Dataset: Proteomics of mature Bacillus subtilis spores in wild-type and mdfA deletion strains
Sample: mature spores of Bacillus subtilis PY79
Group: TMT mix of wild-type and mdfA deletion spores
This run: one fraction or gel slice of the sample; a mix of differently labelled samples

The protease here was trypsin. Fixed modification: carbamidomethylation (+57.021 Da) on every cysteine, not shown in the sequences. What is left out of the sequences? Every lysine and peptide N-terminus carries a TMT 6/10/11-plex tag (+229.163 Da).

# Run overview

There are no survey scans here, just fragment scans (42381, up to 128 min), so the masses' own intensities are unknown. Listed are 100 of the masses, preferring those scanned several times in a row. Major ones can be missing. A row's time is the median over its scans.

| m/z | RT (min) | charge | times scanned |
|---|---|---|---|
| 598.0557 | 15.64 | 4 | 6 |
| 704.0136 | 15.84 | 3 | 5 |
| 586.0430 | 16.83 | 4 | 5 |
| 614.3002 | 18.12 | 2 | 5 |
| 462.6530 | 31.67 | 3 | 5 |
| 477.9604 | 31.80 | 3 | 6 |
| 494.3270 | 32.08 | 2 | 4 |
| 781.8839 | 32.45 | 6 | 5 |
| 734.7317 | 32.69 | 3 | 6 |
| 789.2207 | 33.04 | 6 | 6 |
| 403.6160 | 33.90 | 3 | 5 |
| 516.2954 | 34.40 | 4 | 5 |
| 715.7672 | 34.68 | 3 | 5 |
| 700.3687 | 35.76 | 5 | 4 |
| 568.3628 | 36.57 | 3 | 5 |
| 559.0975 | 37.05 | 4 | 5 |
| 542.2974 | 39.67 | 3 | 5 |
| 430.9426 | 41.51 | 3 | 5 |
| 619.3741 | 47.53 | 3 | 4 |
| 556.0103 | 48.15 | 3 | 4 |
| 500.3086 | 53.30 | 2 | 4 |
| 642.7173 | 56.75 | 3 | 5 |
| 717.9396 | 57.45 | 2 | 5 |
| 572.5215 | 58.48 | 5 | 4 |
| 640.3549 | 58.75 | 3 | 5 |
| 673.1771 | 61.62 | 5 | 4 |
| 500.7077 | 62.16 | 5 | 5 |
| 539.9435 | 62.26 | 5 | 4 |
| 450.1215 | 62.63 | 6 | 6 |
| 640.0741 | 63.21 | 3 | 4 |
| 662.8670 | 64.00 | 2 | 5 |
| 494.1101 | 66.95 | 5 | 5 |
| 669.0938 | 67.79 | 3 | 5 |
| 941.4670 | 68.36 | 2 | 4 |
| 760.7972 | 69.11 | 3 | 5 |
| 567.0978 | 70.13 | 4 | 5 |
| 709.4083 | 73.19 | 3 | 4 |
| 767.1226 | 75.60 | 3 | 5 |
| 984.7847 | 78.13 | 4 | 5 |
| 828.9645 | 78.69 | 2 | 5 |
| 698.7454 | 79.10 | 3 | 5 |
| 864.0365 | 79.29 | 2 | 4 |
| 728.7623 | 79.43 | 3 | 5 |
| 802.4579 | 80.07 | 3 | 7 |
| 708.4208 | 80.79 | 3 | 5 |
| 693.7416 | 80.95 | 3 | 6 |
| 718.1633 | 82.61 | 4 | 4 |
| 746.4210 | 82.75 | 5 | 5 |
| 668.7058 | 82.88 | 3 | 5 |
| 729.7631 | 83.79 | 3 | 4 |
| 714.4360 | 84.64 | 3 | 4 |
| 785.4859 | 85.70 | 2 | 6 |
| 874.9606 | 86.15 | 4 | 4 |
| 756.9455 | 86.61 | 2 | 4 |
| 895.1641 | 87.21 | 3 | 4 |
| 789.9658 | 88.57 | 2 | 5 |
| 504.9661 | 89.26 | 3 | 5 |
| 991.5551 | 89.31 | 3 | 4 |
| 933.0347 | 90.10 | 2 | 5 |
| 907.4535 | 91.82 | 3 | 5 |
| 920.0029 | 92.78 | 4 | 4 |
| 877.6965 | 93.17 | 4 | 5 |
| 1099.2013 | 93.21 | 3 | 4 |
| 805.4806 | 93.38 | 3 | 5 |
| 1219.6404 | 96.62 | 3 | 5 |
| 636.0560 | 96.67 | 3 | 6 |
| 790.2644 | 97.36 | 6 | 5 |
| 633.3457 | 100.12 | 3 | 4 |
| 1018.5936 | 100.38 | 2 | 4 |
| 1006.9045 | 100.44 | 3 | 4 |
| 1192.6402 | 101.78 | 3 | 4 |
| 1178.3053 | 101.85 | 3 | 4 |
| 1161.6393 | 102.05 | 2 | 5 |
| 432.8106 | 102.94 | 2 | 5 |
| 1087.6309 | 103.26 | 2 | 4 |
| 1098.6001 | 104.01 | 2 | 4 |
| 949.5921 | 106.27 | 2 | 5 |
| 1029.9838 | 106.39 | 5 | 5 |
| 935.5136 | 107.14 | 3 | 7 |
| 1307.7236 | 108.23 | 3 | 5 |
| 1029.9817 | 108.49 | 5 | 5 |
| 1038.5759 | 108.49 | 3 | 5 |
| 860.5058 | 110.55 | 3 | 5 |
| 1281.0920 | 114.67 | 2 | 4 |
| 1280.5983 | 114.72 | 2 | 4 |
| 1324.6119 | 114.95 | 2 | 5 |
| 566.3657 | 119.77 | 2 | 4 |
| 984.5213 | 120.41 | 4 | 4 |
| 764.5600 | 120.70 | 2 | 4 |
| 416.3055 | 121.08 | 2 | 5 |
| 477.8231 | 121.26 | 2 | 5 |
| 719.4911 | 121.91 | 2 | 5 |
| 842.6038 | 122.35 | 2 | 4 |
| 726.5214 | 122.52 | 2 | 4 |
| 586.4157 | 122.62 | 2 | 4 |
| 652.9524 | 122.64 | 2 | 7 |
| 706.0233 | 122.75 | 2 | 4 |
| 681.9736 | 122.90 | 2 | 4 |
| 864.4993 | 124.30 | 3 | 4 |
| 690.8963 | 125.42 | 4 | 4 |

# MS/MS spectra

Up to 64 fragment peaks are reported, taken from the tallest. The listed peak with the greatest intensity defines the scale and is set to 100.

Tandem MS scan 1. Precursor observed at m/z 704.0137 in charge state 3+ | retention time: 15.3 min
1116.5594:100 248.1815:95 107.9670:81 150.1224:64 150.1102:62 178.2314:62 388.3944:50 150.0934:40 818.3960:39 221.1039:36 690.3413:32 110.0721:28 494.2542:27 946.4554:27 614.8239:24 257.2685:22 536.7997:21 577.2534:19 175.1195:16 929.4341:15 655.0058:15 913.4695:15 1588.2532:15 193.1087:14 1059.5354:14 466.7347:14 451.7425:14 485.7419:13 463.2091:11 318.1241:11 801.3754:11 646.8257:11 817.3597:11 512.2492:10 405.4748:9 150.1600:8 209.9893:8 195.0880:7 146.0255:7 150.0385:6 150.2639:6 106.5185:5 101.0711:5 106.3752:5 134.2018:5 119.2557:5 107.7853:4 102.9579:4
Annotation: 101.0711 is imm Q, 110.0721 is imm H, 175.1195 is y1, 318.1241 is y2-NH3, 463.2091 is y3, 577.2534 is y4, 646.8257 is b9²⁺, 690.3413 is y5, 801.3754 is y6-NH3, 818.3960 is y6, 929.4341 is y7-NH3, 946.4554 is y7, 1059.5354 is y8, 1116.5594 is y9
Candidate: M[Oxidation]HNTQHGLQQLNQCR
Assignment confidence: 99%
From: Uncharacterized protein YxeD (yxeD, P54943)

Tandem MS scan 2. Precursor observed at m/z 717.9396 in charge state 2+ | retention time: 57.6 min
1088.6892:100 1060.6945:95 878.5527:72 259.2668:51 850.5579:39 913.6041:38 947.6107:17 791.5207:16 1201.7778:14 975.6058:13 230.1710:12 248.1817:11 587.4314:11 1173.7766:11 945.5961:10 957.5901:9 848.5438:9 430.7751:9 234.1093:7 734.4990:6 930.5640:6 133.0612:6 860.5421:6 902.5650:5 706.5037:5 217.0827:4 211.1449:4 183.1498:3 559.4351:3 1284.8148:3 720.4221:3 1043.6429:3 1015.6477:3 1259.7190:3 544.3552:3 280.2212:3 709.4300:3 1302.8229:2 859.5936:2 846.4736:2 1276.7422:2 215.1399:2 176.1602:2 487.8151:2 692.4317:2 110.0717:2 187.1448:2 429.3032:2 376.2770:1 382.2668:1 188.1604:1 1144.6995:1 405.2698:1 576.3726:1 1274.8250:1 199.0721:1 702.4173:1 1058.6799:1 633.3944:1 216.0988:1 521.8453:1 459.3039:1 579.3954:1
Annotation: 133.0612 is y1, 183.1498 is internal PL-CO, 187.1448 is internal IT-CO, 211.1449 is internal PL, 215.1399 is internal IT, 216.0988 is y2-H2O, 217.0827 is y2-NH3, 230.1710 is intact tag, 234.1093 is y2, 430.7751 is b4-H2O²⁺, 559.4351 is a1, 587.4314 is b1, 706.5037 is a2, 709.4300 is parent-NH3²⁺, 734.4990 is b2, 791.5207 is b3, 850.5579 is a4, 860.5421 is b4-H2O, 878.5527 is b4, 947.6107 is a5, 957.5901 is b5-H2O, 975.6058 is b5, 1060.6945 is a6, 1088.6892 is b6, 1173.7766 is a7, 1201.7778 is b7, 1274.8250 is a8, 1284.8148 is b8-H2O, 1302.8229 is b8
Candidate: KFGSPLITN
Assignment confidence: 99%
From: Chaperonin GroEL (groEL, P28598)

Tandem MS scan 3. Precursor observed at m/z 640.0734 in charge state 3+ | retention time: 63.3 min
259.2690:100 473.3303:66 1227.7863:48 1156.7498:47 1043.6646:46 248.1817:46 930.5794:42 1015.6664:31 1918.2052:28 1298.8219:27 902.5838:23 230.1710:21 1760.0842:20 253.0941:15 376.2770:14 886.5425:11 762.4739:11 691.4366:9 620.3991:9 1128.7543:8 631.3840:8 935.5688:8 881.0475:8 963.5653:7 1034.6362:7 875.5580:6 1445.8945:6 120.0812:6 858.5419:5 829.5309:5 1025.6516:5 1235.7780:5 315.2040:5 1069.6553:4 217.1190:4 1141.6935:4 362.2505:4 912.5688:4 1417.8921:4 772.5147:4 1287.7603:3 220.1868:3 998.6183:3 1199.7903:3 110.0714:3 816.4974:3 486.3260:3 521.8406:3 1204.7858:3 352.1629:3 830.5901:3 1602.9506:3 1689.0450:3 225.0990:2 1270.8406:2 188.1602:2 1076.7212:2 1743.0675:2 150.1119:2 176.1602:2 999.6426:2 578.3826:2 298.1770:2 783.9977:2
Annotation: 120.0812 is imm F, 230.1710 is intact tag, 376.2770 is y1, 473.3303 is y2, 486.3260 is internal KQ, 620.3991 is y3, 691.4366 is y4, 762.4739 is y5, 772.5147 is b3, 829.5309 is b4, 875.5580 is y6, 902.5838 is a5, 912.5688 is b5-H2O, 930.5794 is b5, 1015.6664 is a6, 1025.6516 is b6-H2O, 1043.6646 is b6, 1128.7543 is a7, 1156.7498 is b7, 1199.7903 is a8, 1227.7863 is b8, 1298.8219 is b9, 1417.8921 is a10, 1445.8945 is b10, 1918.2052 is parent
Candidate: GKQGTILAAFPK
Assignment confidence: 99%
From: Large ribosomal subunit protein uL24 (rplX, P0CI78)

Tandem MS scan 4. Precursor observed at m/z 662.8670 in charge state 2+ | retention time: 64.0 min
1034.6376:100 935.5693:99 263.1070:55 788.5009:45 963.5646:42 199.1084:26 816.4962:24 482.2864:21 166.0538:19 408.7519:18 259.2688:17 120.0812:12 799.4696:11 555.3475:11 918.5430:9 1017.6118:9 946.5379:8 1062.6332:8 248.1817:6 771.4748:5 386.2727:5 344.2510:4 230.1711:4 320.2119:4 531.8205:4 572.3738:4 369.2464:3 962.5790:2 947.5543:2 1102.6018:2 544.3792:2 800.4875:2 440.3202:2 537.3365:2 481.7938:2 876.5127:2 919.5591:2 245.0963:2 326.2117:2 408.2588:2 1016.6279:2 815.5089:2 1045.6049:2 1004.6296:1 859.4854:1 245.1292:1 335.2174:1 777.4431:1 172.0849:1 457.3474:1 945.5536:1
Annotation: 120.0812 is imm F, 166.0538 is y1, 199.1084 is y2-CH4SO, 230.1711 is intact tag, 245.0963 is y2-H2O, 245.1292 is internal PF, 263.1070 is y2, 326.2117 is b4-H2O²⁺, 335.2174 is b4²⁺, 386.2727 is b1, 408.7519 is b5²⁺, 457.3474 is a2, 482.2864 is b6²⁺, 531.8205 is b7²⁺, 544.3792 is a3, 555.3475 is b3-NH3, 572.3738 is b3, 788.5009 is a5, 799.4696 is b5-NH3, 816.4962 is b5, 935.5693 is a6, 945.5536 is b6-H2O, 946.5379 is b6-NH3, 963.5646 is b6, 1034.6376 is a7, 1045.6049 is b7-NH3, 1062.6332 is b7
Candidate: RVSPFFVPM[Oxidation]
Assignment confidence: 99%
From: 3-oxoacyl-[acyl-carrier-protein] synthase 2 (fabF, O34340)

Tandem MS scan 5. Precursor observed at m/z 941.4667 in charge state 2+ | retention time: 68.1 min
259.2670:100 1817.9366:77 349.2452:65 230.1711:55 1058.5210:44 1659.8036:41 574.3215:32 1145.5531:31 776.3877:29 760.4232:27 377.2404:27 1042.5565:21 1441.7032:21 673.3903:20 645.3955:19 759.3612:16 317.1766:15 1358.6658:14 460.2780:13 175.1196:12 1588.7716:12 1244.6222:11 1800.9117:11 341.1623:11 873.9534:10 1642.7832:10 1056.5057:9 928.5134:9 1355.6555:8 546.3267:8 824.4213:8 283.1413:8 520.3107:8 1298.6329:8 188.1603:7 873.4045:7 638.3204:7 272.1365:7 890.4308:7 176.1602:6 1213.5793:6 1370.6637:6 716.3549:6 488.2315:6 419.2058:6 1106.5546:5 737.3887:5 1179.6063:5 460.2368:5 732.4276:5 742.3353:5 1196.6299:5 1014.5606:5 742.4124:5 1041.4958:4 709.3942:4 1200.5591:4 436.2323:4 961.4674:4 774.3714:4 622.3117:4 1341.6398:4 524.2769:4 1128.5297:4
Annotation: 175.1196 is y1, 230.1711 is intact tag, 272.1365 is y2-NH3, 283.1413 is internal PAN, 341.1623 is internal PGW, 349.2452 is a1, 377.2404 is b1, 419.2058 is y3-NH3, 436.2323 is y3, 460.2780 is b2-CH4SO, 488.2315 is internal PGWF, 524.2769 is b2, 574.3215 is b3-CH4SO, 622.3117 is y4, 638.3204 is b3, 673.3903 is b4-CH4SO, 709.3942 is a4, 737.3887 is b4, 759.3612 is y6-NH3, 760.4232 is b5-CH4SO, 776.3877 is y6, 824.4213 is b5, 873.4045 is y7-NH3, 890.4308 is y7, 928.5134 is b7-CH4SO, 961.4674 is y8, 1041.4958 is y9-NH3, 1042.5565 is b8-CH4SO, 1058.5210 is y9, 1106.5546 is b8, 1128.5297 is y10-NH3, 1145.5531 is y10, 1196.6299 is b10-CH4SO, 1244.6222 is y11, 1341.6398 is y12-NH3, 1358.6658 is y12, 1441.7032 is y13-CH4SO
Candidate: FM[Oxidation]NVSPANPGWFNR
Assignment confidence: 99%
From: Transketolase (tkt, P45694)

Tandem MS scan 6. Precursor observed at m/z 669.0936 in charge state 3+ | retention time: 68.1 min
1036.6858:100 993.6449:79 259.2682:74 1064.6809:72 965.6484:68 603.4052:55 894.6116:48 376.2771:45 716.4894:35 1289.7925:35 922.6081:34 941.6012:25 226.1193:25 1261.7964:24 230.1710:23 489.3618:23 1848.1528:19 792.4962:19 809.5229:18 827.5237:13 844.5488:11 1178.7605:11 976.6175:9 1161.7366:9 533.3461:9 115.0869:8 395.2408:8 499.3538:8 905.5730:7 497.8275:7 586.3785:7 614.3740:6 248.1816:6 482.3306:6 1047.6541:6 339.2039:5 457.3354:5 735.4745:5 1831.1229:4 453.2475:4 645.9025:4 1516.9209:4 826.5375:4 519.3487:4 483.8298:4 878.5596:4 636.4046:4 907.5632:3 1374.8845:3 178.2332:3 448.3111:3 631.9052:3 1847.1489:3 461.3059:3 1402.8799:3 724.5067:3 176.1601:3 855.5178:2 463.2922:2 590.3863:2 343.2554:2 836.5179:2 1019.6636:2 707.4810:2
Annotation: 226.1193 is internal PQ, 230.1710 is intact tag, 339.2039 is internal PQI, 343.2554 is b1, 376.2771 is y1, 453.2475 is internal PQIN, 482.3306 is b2-NH3, 489.3618 is y2, 499.3538 is b2, 586.3785 is y3-NH3, 603.4052 is y3, 636.4046 is b4-NH3, 716.4894 is y4, 735.4745 is b5-NH3, 792.4962 is b6-NH3, 809.5229 is b6, 827.5237 is y5-NH3, 844.5488 is y5, 894.6116 is a7, 905.5730 is b7-NH3, 922.6081 is b7, 941.6012 is y6, 965.6484 is a8, 976.6175 is b8-NH3, 993.6449 is b8, 1036.6858 is a9, 1047.6541 is b9-NH3, 1064.6809 is b9, 1161.7366 is b10, 1261.7964 is a11, 1289.7925 is b11, 1374.8845 is a12, 1402.8799 is b12, 1516.9209 is b13
Candidate: LRPGVGLAAPQINIK
Assignment confidence: 99%
From: Peptide deformylase 2 (defB, Q45495)

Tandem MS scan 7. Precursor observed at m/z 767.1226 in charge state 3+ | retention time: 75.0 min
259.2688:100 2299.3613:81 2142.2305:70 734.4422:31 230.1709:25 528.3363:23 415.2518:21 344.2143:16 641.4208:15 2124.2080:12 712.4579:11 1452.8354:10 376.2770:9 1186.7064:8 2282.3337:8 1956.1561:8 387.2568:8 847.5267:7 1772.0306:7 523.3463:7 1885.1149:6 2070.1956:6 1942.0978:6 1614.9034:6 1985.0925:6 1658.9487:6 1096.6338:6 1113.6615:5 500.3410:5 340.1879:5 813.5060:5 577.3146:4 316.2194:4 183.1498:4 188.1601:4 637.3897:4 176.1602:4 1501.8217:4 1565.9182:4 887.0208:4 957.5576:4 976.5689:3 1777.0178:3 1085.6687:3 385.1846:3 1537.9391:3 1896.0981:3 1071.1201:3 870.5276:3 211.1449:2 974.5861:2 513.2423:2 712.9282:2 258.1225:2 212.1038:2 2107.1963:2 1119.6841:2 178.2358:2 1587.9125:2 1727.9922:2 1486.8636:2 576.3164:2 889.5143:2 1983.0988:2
Annotation: 230.1709 is intact tag, 316.2194 is a1, 340.1879 is internal PIE, 344.2143 is b1, 376.2770 is y1, 387.2568 is a2, 415.2518 is b2, 500.3410 is a3, 523.3463 is y2, 528.3363 is b3, 637.3897 is y3, 641.4208 is b4, 712.4579 is b5, 734.4422 is y4, 813.5060 is b6, 847.5267 is y5, 870.5276 is b7, 957.5576 is b8, 976.5689 is y6, 1085.6687 is a9, 1096.6338 is b9-NH3, 1113.6615 is b9, 1186.7064 is y8, 1452.8354 is b12, 1486.8636 is y11, 1537.9391 is a13, 1565.9182 is b13, 1587.9125 is y12, 1658.9487 is y13, 1772.0306 is y14, 1777.0178 is b15, 1885.1149 is y15, 1956.1561 is y16, 2299.3613 is parent
Candidate: NAIIATGSRPIELPNFK
Assignment confidence: 99%
From: Dihydrolipoyl dehydrogenase (pdhD, P21880)

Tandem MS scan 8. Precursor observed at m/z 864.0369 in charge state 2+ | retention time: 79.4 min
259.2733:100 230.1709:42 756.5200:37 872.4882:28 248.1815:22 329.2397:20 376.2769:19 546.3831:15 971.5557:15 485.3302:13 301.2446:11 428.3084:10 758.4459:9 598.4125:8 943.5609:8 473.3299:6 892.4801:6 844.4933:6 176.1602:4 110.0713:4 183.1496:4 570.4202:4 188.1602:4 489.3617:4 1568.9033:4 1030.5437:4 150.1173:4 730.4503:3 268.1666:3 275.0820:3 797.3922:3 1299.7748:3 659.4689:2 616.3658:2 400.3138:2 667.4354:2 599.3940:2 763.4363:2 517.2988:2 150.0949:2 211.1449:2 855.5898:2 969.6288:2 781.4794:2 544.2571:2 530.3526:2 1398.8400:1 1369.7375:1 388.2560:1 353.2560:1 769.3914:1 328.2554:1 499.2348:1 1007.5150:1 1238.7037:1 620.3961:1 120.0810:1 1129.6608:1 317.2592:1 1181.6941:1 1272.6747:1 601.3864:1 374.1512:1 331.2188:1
Annotation: 183.1496 is internal PI-CO, 211.1449 is internal PI, 230.1709 is intact tag, 268.1666 is internal PIG, 275.0820 is internal CN, 301.2446 is a1, 329.2397 is b1, 374.1512 is internal CNV, 376.2769 is y1, 400.3138 is a2, 428.3084 is b2, 485.3302 is b3, 489.3617 is y2, 546.3831 is y3, 570.4202 is a4, 598.4125 is b4, 659.4689 is y4, 730.4503 is a5, 756.5200 is y5, 758.4459 is b5, 844.4933 is a6, 855.5898 is y6, 872.4882 is b6, 943.5609 is a7, 969.6288 is y7, 971.5557 is b7, 1129.6608 is y8, 1181.6941 is b9, 1299.7748 is y10, 1398.8400 is y11
Candidate: VVGLCNVPIGIK
Assignment confidence: 99%
From: Probable 6-phospho-beta-glucosidase (licH, P46320)

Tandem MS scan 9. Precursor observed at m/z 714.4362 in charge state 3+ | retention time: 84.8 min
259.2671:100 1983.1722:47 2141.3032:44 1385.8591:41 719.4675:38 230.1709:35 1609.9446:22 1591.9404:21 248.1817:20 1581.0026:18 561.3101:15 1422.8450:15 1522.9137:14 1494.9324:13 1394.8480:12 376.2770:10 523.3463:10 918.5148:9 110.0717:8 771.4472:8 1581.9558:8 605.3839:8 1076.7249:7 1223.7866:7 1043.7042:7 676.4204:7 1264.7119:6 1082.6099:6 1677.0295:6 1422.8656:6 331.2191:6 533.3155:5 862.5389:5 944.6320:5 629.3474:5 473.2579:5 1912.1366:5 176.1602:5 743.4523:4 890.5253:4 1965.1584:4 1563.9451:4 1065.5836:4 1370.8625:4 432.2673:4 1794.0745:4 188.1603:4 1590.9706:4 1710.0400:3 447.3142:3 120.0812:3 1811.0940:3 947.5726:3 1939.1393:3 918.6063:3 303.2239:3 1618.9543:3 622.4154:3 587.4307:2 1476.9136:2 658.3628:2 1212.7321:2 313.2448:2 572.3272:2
Annotation: 120.0812 is imm F, 230.1709 is intact tag, 303.2239 is a1, 331.2191 is b1, 376.2770 is y1, 432.2673 is b2, 523.3463 is y2, 533.3155 is a3, 561.3101 is b3, 605.3839 is y3-NH3, 622.4154 is y3, 658.3628 is b4, 719.4675 is y4, 743.4523 is a5, 771.4472 is b5, 862.5389 is internal PLFFK, 890.5253 is a6, 918.5148 is b6, 1065.5836 is b7, 1076.7249 is y5, 1223.7866 is y6, 1370.8625 is y7, 1394.8480 is a8, 1422.8450 is b8, 1581.0026 is y9, 1590.9706 is a10, 1618.9543 is b10, 1710.0400 is y10, 1794.0745 is y11-NH3, 1811.0940 is y11, 2141.3032 is parent
Candidate: TTEPLFFKPVFK
Assignment confidence: 99%
From: Mannose-6-phosphate isomerase ManA (manA, O31646)
Probably co-isolated: KFPLVLGGDHSIAIGTLAGTAK, 4+, precursor 714.19. Ions: 447.3142 is y2, 676.4204 is y5, 944.6320 is b4, 947.5726 is y8, 1043.7042 is b5, 1385.8591 is b9, 1522.9137 is b10, 1609.9446 is b11

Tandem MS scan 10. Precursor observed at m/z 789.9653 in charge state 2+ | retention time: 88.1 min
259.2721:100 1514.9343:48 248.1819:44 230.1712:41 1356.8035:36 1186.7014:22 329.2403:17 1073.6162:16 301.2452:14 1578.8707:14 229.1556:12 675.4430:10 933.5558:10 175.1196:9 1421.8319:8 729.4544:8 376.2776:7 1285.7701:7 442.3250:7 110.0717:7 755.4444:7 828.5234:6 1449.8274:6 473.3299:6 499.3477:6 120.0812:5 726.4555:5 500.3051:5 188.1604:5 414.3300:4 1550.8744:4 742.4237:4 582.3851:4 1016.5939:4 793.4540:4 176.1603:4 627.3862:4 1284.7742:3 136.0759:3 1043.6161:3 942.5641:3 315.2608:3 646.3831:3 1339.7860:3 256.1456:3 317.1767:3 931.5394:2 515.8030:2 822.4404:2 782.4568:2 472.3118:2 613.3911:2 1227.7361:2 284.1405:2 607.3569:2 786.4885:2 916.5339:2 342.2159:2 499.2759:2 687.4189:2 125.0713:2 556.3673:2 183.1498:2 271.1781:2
Annotation: 120.0812 is imm F, 175.1196 is y1, 230.1712 is intact tag, 271.1781 is y2-NH3, 301.2452 is a1, 329.2403 is b1, 342.2159 is y3-NH3, 414.3300 is a2, 442.3250 is b2, 499.3477 is b3, 582.3851 is b4-CH4SO, 646.3831 is b4, 687.4189 is y6, 729.4544 is b5-CH4SO, 786.4885 is y7, 793.4540 is b5, 828.5234 is b6-CH4SO, 916.5339 is y8-NH3, 933.5558 is y8, 942.5641 is b7-CH4SO, 1016.5939 is y9-CH4SO, 1043.6161 is b8-CH4SO, 1073.6162 is y10-CH4SO, 1186.7014 is y11-CH4SO, 1227.7361 is b10-CH4SO
Candidate: VIGM[Oxidation]FVNTLALR
Assignment confidence: 85%
Other possibilities: VLGM[Oxidation]FVNTLALR, 15%
From: Surfactin synthase subunit 1 (srfAA, P27206) (or a close relative)

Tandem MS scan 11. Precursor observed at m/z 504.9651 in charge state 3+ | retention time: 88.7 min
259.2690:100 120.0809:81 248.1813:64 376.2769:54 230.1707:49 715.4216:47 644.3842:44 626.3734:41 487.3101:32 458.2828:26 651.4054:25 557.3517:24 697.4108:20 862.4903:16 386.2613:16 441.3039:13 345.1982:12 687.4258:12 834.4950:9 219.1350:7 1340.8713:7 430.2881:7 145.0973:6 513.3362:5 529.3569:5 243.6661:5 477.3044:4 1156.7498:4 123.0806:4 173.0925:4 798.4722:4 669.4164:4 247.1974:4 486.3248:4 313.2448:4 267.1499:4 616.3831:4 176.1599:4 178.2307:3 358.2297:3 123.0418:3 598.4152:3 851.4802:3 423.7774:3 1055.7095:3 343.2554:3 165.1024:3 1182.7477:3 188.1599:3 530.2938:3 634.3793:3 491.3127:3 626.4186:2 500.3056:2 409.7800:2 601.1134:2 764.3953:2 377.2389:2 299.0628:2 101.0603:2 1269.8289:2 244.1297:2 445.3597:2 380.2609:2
Annotation: 120.0809 is imm F, 230.1707 is intact tag, 345.1982 is b1, 376.2769 is y1, 430.2881 is a2, 458.2828 is b2, 486.3248 is y2-H2O, 487.3101 is y2-NH3, 529.3569 is a3, 557.3517 is b3, 626.3734 is b4-H2O, 634.3793 is y3-NH3, 644.3842 is b4, 651.4054 is y3, 687.4258 is a5, 697.4108 is b5-H2O, 715.4216 is b5, 798.4722 is y4, 834.4950 is a6, 862.4903 is b6
Candidate: DLVSAFFQK
Assignment confidence: 99%
From: Uncharacterized protein YxbD (yxbD, P46328)

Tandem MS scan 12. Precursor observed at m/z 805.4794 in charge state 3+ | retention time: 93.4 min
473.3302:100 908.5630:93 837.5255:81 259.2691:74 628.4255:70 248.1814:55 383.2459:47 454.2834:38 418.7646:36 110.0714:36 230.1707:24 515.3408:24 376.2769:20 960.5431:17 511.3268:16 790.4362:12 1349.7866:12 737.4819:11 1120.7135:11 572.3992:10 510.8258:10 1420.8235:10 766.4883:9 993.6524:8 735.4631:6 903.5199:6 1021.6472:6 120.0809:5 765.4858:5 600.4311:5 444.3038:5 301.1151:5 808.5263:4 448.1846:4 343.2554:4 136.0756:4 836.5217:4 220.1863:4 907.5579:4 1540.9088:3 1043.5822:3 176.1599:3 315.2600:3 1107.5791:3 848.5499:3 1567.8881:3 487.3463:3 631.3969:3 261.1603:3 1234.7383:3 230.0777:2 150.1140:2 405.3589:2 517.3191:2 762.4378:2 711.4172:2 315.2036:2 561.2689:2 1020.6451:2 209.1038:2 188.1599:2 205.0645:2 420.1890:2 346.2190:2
Annotation: 110.0714 is imm H, 120.0809 is imm F, 136.0756 is imm Y, 209.1038 is internal HA, 230.0777 is internal N[Deamidated]GG, 230.1707 is intact tag, 261.1603 is internal FL, 301.1151 is internal N[Deamidated]GGA, 315.2600 is a1, 343.2554 is b1, 376.2769 is y1, 383.2459 is b5²⁺, 418.7646 is b6²⁺, 444.3038 is b2, 454.2834 is b7²⁺, 473.3302 is y2, 487.3463 is a3, 510.8258 is b8²⁺, 515.3408 is b3, 572.3992 is y3, 600.4311 is a4, 628.4255 is b4, 735.4631 is y4, 765.4858 is b5, 808.5263 is a6, 836.5217 is b6, 848.5499 is y5, 907.5579 is b7, 1020.6451 is b8, 1234.7383 is b10
Candidate: LTALHAALVN[Deamidated]GGAFLYVPK
Assignment confidence: 90%
From: Iron-sulfur cluster assembly protein SufD (sufD, O32165)

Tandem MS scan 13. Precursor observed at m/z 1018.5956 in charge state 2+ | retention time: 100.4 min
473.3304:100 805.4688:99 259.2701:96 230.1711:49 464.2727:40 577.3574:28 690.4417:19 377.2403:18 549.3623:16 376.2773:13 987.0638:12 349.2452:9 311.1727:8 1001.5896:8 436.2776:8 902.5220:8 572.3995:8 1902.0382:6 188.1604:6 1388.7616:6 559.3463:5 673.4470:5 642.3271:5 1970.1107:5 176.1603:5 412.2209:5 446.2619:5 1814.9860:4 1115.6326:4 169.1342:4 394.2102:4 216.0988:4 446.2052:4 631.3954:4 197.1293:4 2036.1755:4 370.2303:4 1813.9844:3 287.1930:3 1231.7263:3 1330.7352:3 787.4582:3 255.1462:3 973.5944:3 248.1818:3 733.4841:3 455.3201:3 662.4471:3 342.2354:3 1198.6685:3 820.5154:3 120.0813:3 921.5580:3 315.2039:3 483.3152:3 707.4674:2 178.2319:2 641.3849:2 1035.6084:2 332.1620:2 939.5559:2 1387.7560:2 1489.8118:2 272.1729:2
Annotation: 120.0813 is imm F, 169.1342 is internal PV-CO, 197.1293 is internal PV, 216.0988 is internal NT, 230.1711 is intact tag, 311.1727 is internal PVN, 349.2452 is a1, 376.2773 is y1, 377.2403 is b1, 412.2209 is internal PVNT, 436.2776 is a2, 446.2619 is b2-H2O, 455.3201 is y2-H2O, 464.2727 is b2, 473.3304 is y2, 549.3623 is a3, 559.3463 is b3-H2O, 572.3995 is y3, 577.3574 is b3, 662.4471 is a4, 673.4470 is y4, 690.4417 is b4, 787.4582 is b5-H2O, 805.4688 is b5, 820.5154 is y5, 902.5220 is b6, 921.5580 is y6, 973.5944 is a7, 1001.5896 is b7, 1035.6084 is y7, 1115.6326 is b8, 1198.6685 is b9-H2O, 1231.7263 is y9
Candidate: FSILDPVNTFTVPK
Assignment confidence: 99%
From: Probable NADH-dependent butanol dehydrogenase 1 (yugJ, O05239)

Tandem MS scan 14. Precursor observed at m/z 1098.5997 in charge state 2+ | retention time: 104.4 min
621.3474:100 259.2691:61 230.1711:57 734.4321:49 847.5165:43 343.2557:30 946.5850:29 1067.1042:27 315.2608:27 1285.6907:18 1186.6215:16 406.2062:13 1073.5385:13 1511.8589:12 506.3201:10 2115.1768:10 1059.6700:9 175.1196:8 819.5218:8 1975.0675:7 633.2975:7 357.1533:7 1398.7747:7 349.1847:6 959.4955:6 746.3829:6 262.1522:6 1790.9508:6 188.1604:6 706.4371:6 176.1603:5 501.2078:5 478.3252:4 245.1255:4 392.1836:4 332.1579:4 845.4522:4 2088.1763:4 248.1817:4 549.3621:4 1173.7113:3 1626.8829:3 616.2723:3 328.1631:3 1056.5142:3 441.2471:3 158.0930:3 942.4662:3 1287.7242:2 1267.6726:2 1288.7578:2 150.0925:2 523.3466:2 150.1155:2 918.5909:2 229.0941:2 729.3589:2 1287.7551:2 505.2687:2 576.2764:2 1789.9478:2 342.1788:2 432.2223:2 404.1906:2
Annotation: 158.0930 is y1-NH3, 175.1196 is y1, 229.0941 is internal NN, 230.1711 is intact tag, 245.1255 is y2-NH3, 262.1522 is y2, 315.2608 is a1, 328.1631 is internal NNV, 332.1579 is y3-NH3, 342.1788 is internal LNN, 343.2557 is b1, 349.1847 is y3, 392.1836 is internal YDL, 432.2223 is y4-CH4SO, 441.2471 is internal VLNN, 478.3252 is a2, 505.2687 is internal YDLI, 506.3201 is b2, 576.2764 is y6-CH4SO, 621.3474 is b3, 633.2975 is y7-CH4SO, 706.4371 is a4, 734.4321 is b4, 746.3829 is y8-CH4SO, 819.5218 is a5, 845.4522 is y9-CH4SO, 847.5165 is b5, 918.5909 is a6, 946.5850 is b6, 959.4955 is y10-CH4SO, 1059.6700 is b7, 1073.5385 is y11-CH4SO, 1173.7113 is b8, 1186.6215 is y12-CH4SO, 1285.6907 is y13-CH4SO, 1287.7551 is b9, 1288.7578 is b9 M+1, 1398.7747 is y14-CH4SO, 1511.8589 is y15-CH4SO, 1626.8829 is y16-CH4SO, 1789.9478 is y17-CH4SO
Candidate: IYDLIVLNNVLGGSM[Oxidation]SSR
Assignment confidence: 99%
From: Uncharacterized zinc protease YmxG (ymxG, Q04805)

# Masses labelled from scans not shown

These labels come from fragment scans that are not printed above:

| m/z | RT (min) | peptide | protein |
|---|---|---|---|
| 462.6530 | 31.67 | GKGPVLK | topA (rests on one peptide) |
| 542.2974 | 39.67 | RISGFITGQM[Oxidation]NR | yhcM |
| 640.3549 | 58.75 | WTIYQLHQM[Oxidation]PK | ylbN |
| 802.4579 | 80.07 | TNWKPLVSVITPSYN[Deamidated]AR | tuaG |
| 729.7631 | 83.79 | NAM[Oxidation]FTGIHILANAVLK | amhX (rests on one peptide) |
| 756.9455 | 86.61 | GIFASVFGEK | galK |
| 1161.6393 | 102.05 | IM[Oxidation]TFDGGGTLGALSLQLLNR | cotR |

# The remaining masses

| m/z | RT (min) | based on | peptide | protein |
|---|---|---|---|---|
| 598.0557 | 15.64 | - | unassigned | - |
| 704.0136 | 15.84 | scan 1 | M[Oxidation]HNTQHGLQQLNQCR | yxeD |
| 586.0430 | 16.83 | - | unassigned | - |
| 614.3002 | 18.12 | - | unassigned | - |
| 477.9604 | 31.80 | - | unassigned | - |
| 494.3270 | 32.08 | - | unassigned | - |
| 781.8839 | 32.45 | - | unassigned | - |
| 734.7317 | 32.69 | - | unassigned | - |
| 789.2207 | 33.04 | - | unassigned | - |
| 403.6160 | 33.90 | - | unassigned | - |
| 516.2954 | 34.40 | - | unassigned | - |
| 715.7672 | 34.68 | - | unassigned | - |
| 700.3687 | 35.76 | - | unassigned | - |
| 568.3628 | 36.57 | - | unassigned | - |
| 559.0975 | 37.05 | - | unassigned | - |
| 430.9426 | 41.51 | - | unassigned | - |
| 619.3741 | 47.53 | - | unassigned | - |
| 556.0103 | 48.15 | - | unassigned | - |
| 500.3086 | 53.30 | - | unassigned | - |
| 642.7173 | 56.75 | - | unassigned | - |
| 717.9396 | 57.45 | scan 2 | KFGSPLITN | groEL |
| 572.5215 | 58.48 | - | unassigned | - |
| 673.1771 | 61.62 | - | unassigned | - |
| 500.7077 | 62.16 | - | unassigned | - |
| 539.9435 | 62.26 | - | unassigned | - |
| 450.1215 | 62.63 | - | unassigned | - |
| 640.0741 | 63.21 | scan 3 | GKQGTILAAFPK | rplX |
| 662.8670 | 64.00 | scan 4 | RVSPFFVPM[Oxidation] | fabF |
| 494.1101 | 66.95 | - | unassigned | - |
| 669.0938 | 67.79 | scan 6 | LRPGVGLAAPQINIK | defB |
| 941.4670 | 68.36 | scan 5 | FM[Oxidation]NVSPANPGWFNR | tkt |
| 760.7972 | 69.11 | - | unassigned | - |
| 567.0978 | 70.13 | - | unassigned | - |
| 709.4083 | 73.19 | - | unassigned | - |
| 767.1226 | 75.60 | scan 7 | NAIIATGSRPIELPNFK | pdhD |
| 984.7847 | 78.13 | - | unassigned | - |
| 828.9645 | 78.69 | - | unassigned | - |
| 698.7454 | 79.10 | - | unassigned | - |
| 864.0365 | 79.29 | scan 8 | VVGLCNVPIGIK | licH |
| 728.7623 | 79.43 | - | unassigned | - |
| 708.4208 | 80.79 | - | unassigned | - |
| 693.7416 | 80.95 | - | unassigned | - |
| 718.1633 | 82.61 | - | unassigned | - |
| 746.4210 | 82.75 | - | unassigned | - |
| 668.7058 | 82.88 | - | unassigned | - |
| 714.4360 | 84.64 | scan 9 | TTEPLFFKPVFK | manA |
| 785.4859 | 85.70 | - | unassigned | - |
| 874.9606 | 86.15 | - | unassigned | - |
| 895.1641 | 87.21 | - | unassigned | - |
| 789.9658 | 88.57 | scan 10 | VIGM[Oxidation]FVNTLALR | srfAA (or a close relative) |
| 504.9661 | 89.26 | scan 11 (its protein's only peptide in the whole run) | DLVSAFFQK | yxbD (rests on one peptide) |
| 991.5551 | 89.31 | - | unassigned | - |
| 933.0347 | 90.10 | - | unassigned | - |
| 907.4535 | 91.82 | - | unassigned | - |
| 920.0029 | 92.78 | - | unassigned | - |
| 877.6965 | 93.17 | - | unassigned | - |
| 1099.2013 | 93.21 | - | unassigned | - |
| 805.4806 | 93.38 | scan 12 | LTALHAALVN[Deamidated]GGAFLYVPK | sufD |
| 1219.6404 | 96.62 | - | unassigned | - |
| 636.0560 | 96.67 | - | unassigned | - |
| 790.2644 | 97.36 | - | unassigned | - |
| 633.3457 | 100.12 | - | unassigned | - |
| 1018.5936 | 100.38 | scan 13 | FSILDPVNTFTVPK | yugJ |
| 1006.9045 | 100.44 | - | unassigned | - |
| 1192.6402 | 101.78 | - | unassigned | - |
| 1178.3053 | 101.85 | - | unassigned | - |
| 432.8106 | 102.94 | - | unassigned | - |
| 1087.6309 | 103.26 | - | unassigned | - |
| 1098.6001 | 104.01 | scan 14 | IYDLIVLNNVLGGSM[Oxidation]SSR | ymxG |
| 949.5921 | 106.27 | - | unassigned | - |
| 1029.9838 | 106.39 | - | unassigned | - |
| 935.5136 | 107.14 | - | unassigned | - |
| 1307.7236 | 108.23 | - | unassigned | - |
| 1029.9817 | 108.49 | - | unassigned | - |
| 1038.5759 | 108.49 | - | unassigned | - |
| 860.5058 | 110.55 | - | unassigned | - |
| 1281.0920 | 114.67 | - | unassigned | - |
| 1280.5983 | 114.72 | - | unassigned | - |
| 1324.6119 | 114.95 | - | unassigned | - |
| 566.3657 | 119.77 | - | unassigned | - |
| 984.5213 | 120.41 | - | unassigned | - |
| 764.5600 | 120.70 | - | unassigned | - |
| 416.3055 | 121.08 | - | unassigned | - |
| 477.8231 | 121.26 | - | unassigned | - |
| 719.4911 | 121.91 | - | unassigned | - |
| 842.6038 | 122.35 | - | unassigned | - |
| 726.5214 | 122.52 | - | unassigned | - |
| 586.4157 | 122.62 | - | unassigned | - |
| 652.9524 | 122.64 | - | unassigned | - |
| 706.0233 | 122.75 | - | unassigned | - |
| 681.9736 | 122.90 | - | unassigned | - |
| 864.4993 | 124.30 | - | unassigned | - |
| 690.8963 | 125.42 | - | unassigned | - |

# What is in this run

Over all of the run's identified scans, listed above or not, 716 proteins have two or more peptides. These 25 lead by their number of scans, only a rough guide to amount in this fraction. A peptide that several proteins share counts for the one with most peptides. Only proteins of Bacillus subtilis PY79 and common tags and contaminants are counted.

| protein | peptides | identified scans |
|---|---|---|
| Elongation factor Tu (tuf, P33166) | 29 | 121 |
| Spore coat protein E (cotE, P14016) | 21 | 76 |
| DNA-directed RNA polymerase subunit beta' (rpoC, P37871) | 24 | 67 |
| NAD-dependent malic enzyme 3 (malS, O34389) | 12 | 63 |
| Spore coat protein I (cotI, O34656) | 13 | 52 |
| Glucose-6-phosphate 1-dehydrogenase (zwf, P54547) | 9 | 50 |
| Elongation factor G (fusA, P80868) | 16 | 49 |
| Probable NADH-dependent butanol dehydrogenase 1 (yugJ, O05239) | 11 | 47 |
| DNA-directed RNA polymerase subunit beta (rpoB, P37870) | 27 | 45 |
| Glucose 1-dehydrogenase (gdh, P12310) | 15 | 44 |
| Putative sporulation hydrolase CotR (cotR, O06996) | 13 | 44 |
| Surfactin synthase subunit 2 (srfAB, Q04747) | 22 | 41 |
| FMN-dependent NADH:quinone oxidoreductase 2 (azoR2, O32224) | 12 | 41 |
| Dihydrolipoyllysine-residue acetyltransferase component of pyruvate dehydrogenase complex (pdhC, P21883) | 14 | 40 |
| D-alanyl-D-alanine carboxypeptidase DacF (dacF, P38422) | 14 | 38 |
| Catalase X (katX, P94377) | 17 | 37 |
| Transketolase (tkt, P45694) | 14 | 37 |
| Spore coat protein SA (cotSA, P46915) | 14 | 36 |
| Uncharacterized protein YhcM (yhcM, P54597) | 10 | 36 |
| Uncharacterized oxidoreductase YhxC (yhxC, P40397) | 14 | 35 |
| Arginase (rocF, P39138) | 9 | 34 |
| Uncharacterized protein YjdH (yjdH, O31649) | 6 | 34 |
| Laccase (cotA, P07788) | 15 | 32 |
| Cortical fragment-lytic enzyme (sleL, P37531) | 20 | 30 |
| Small ribosomal subunit protein uS3 (rpsC, P21465) | 14 | 30 |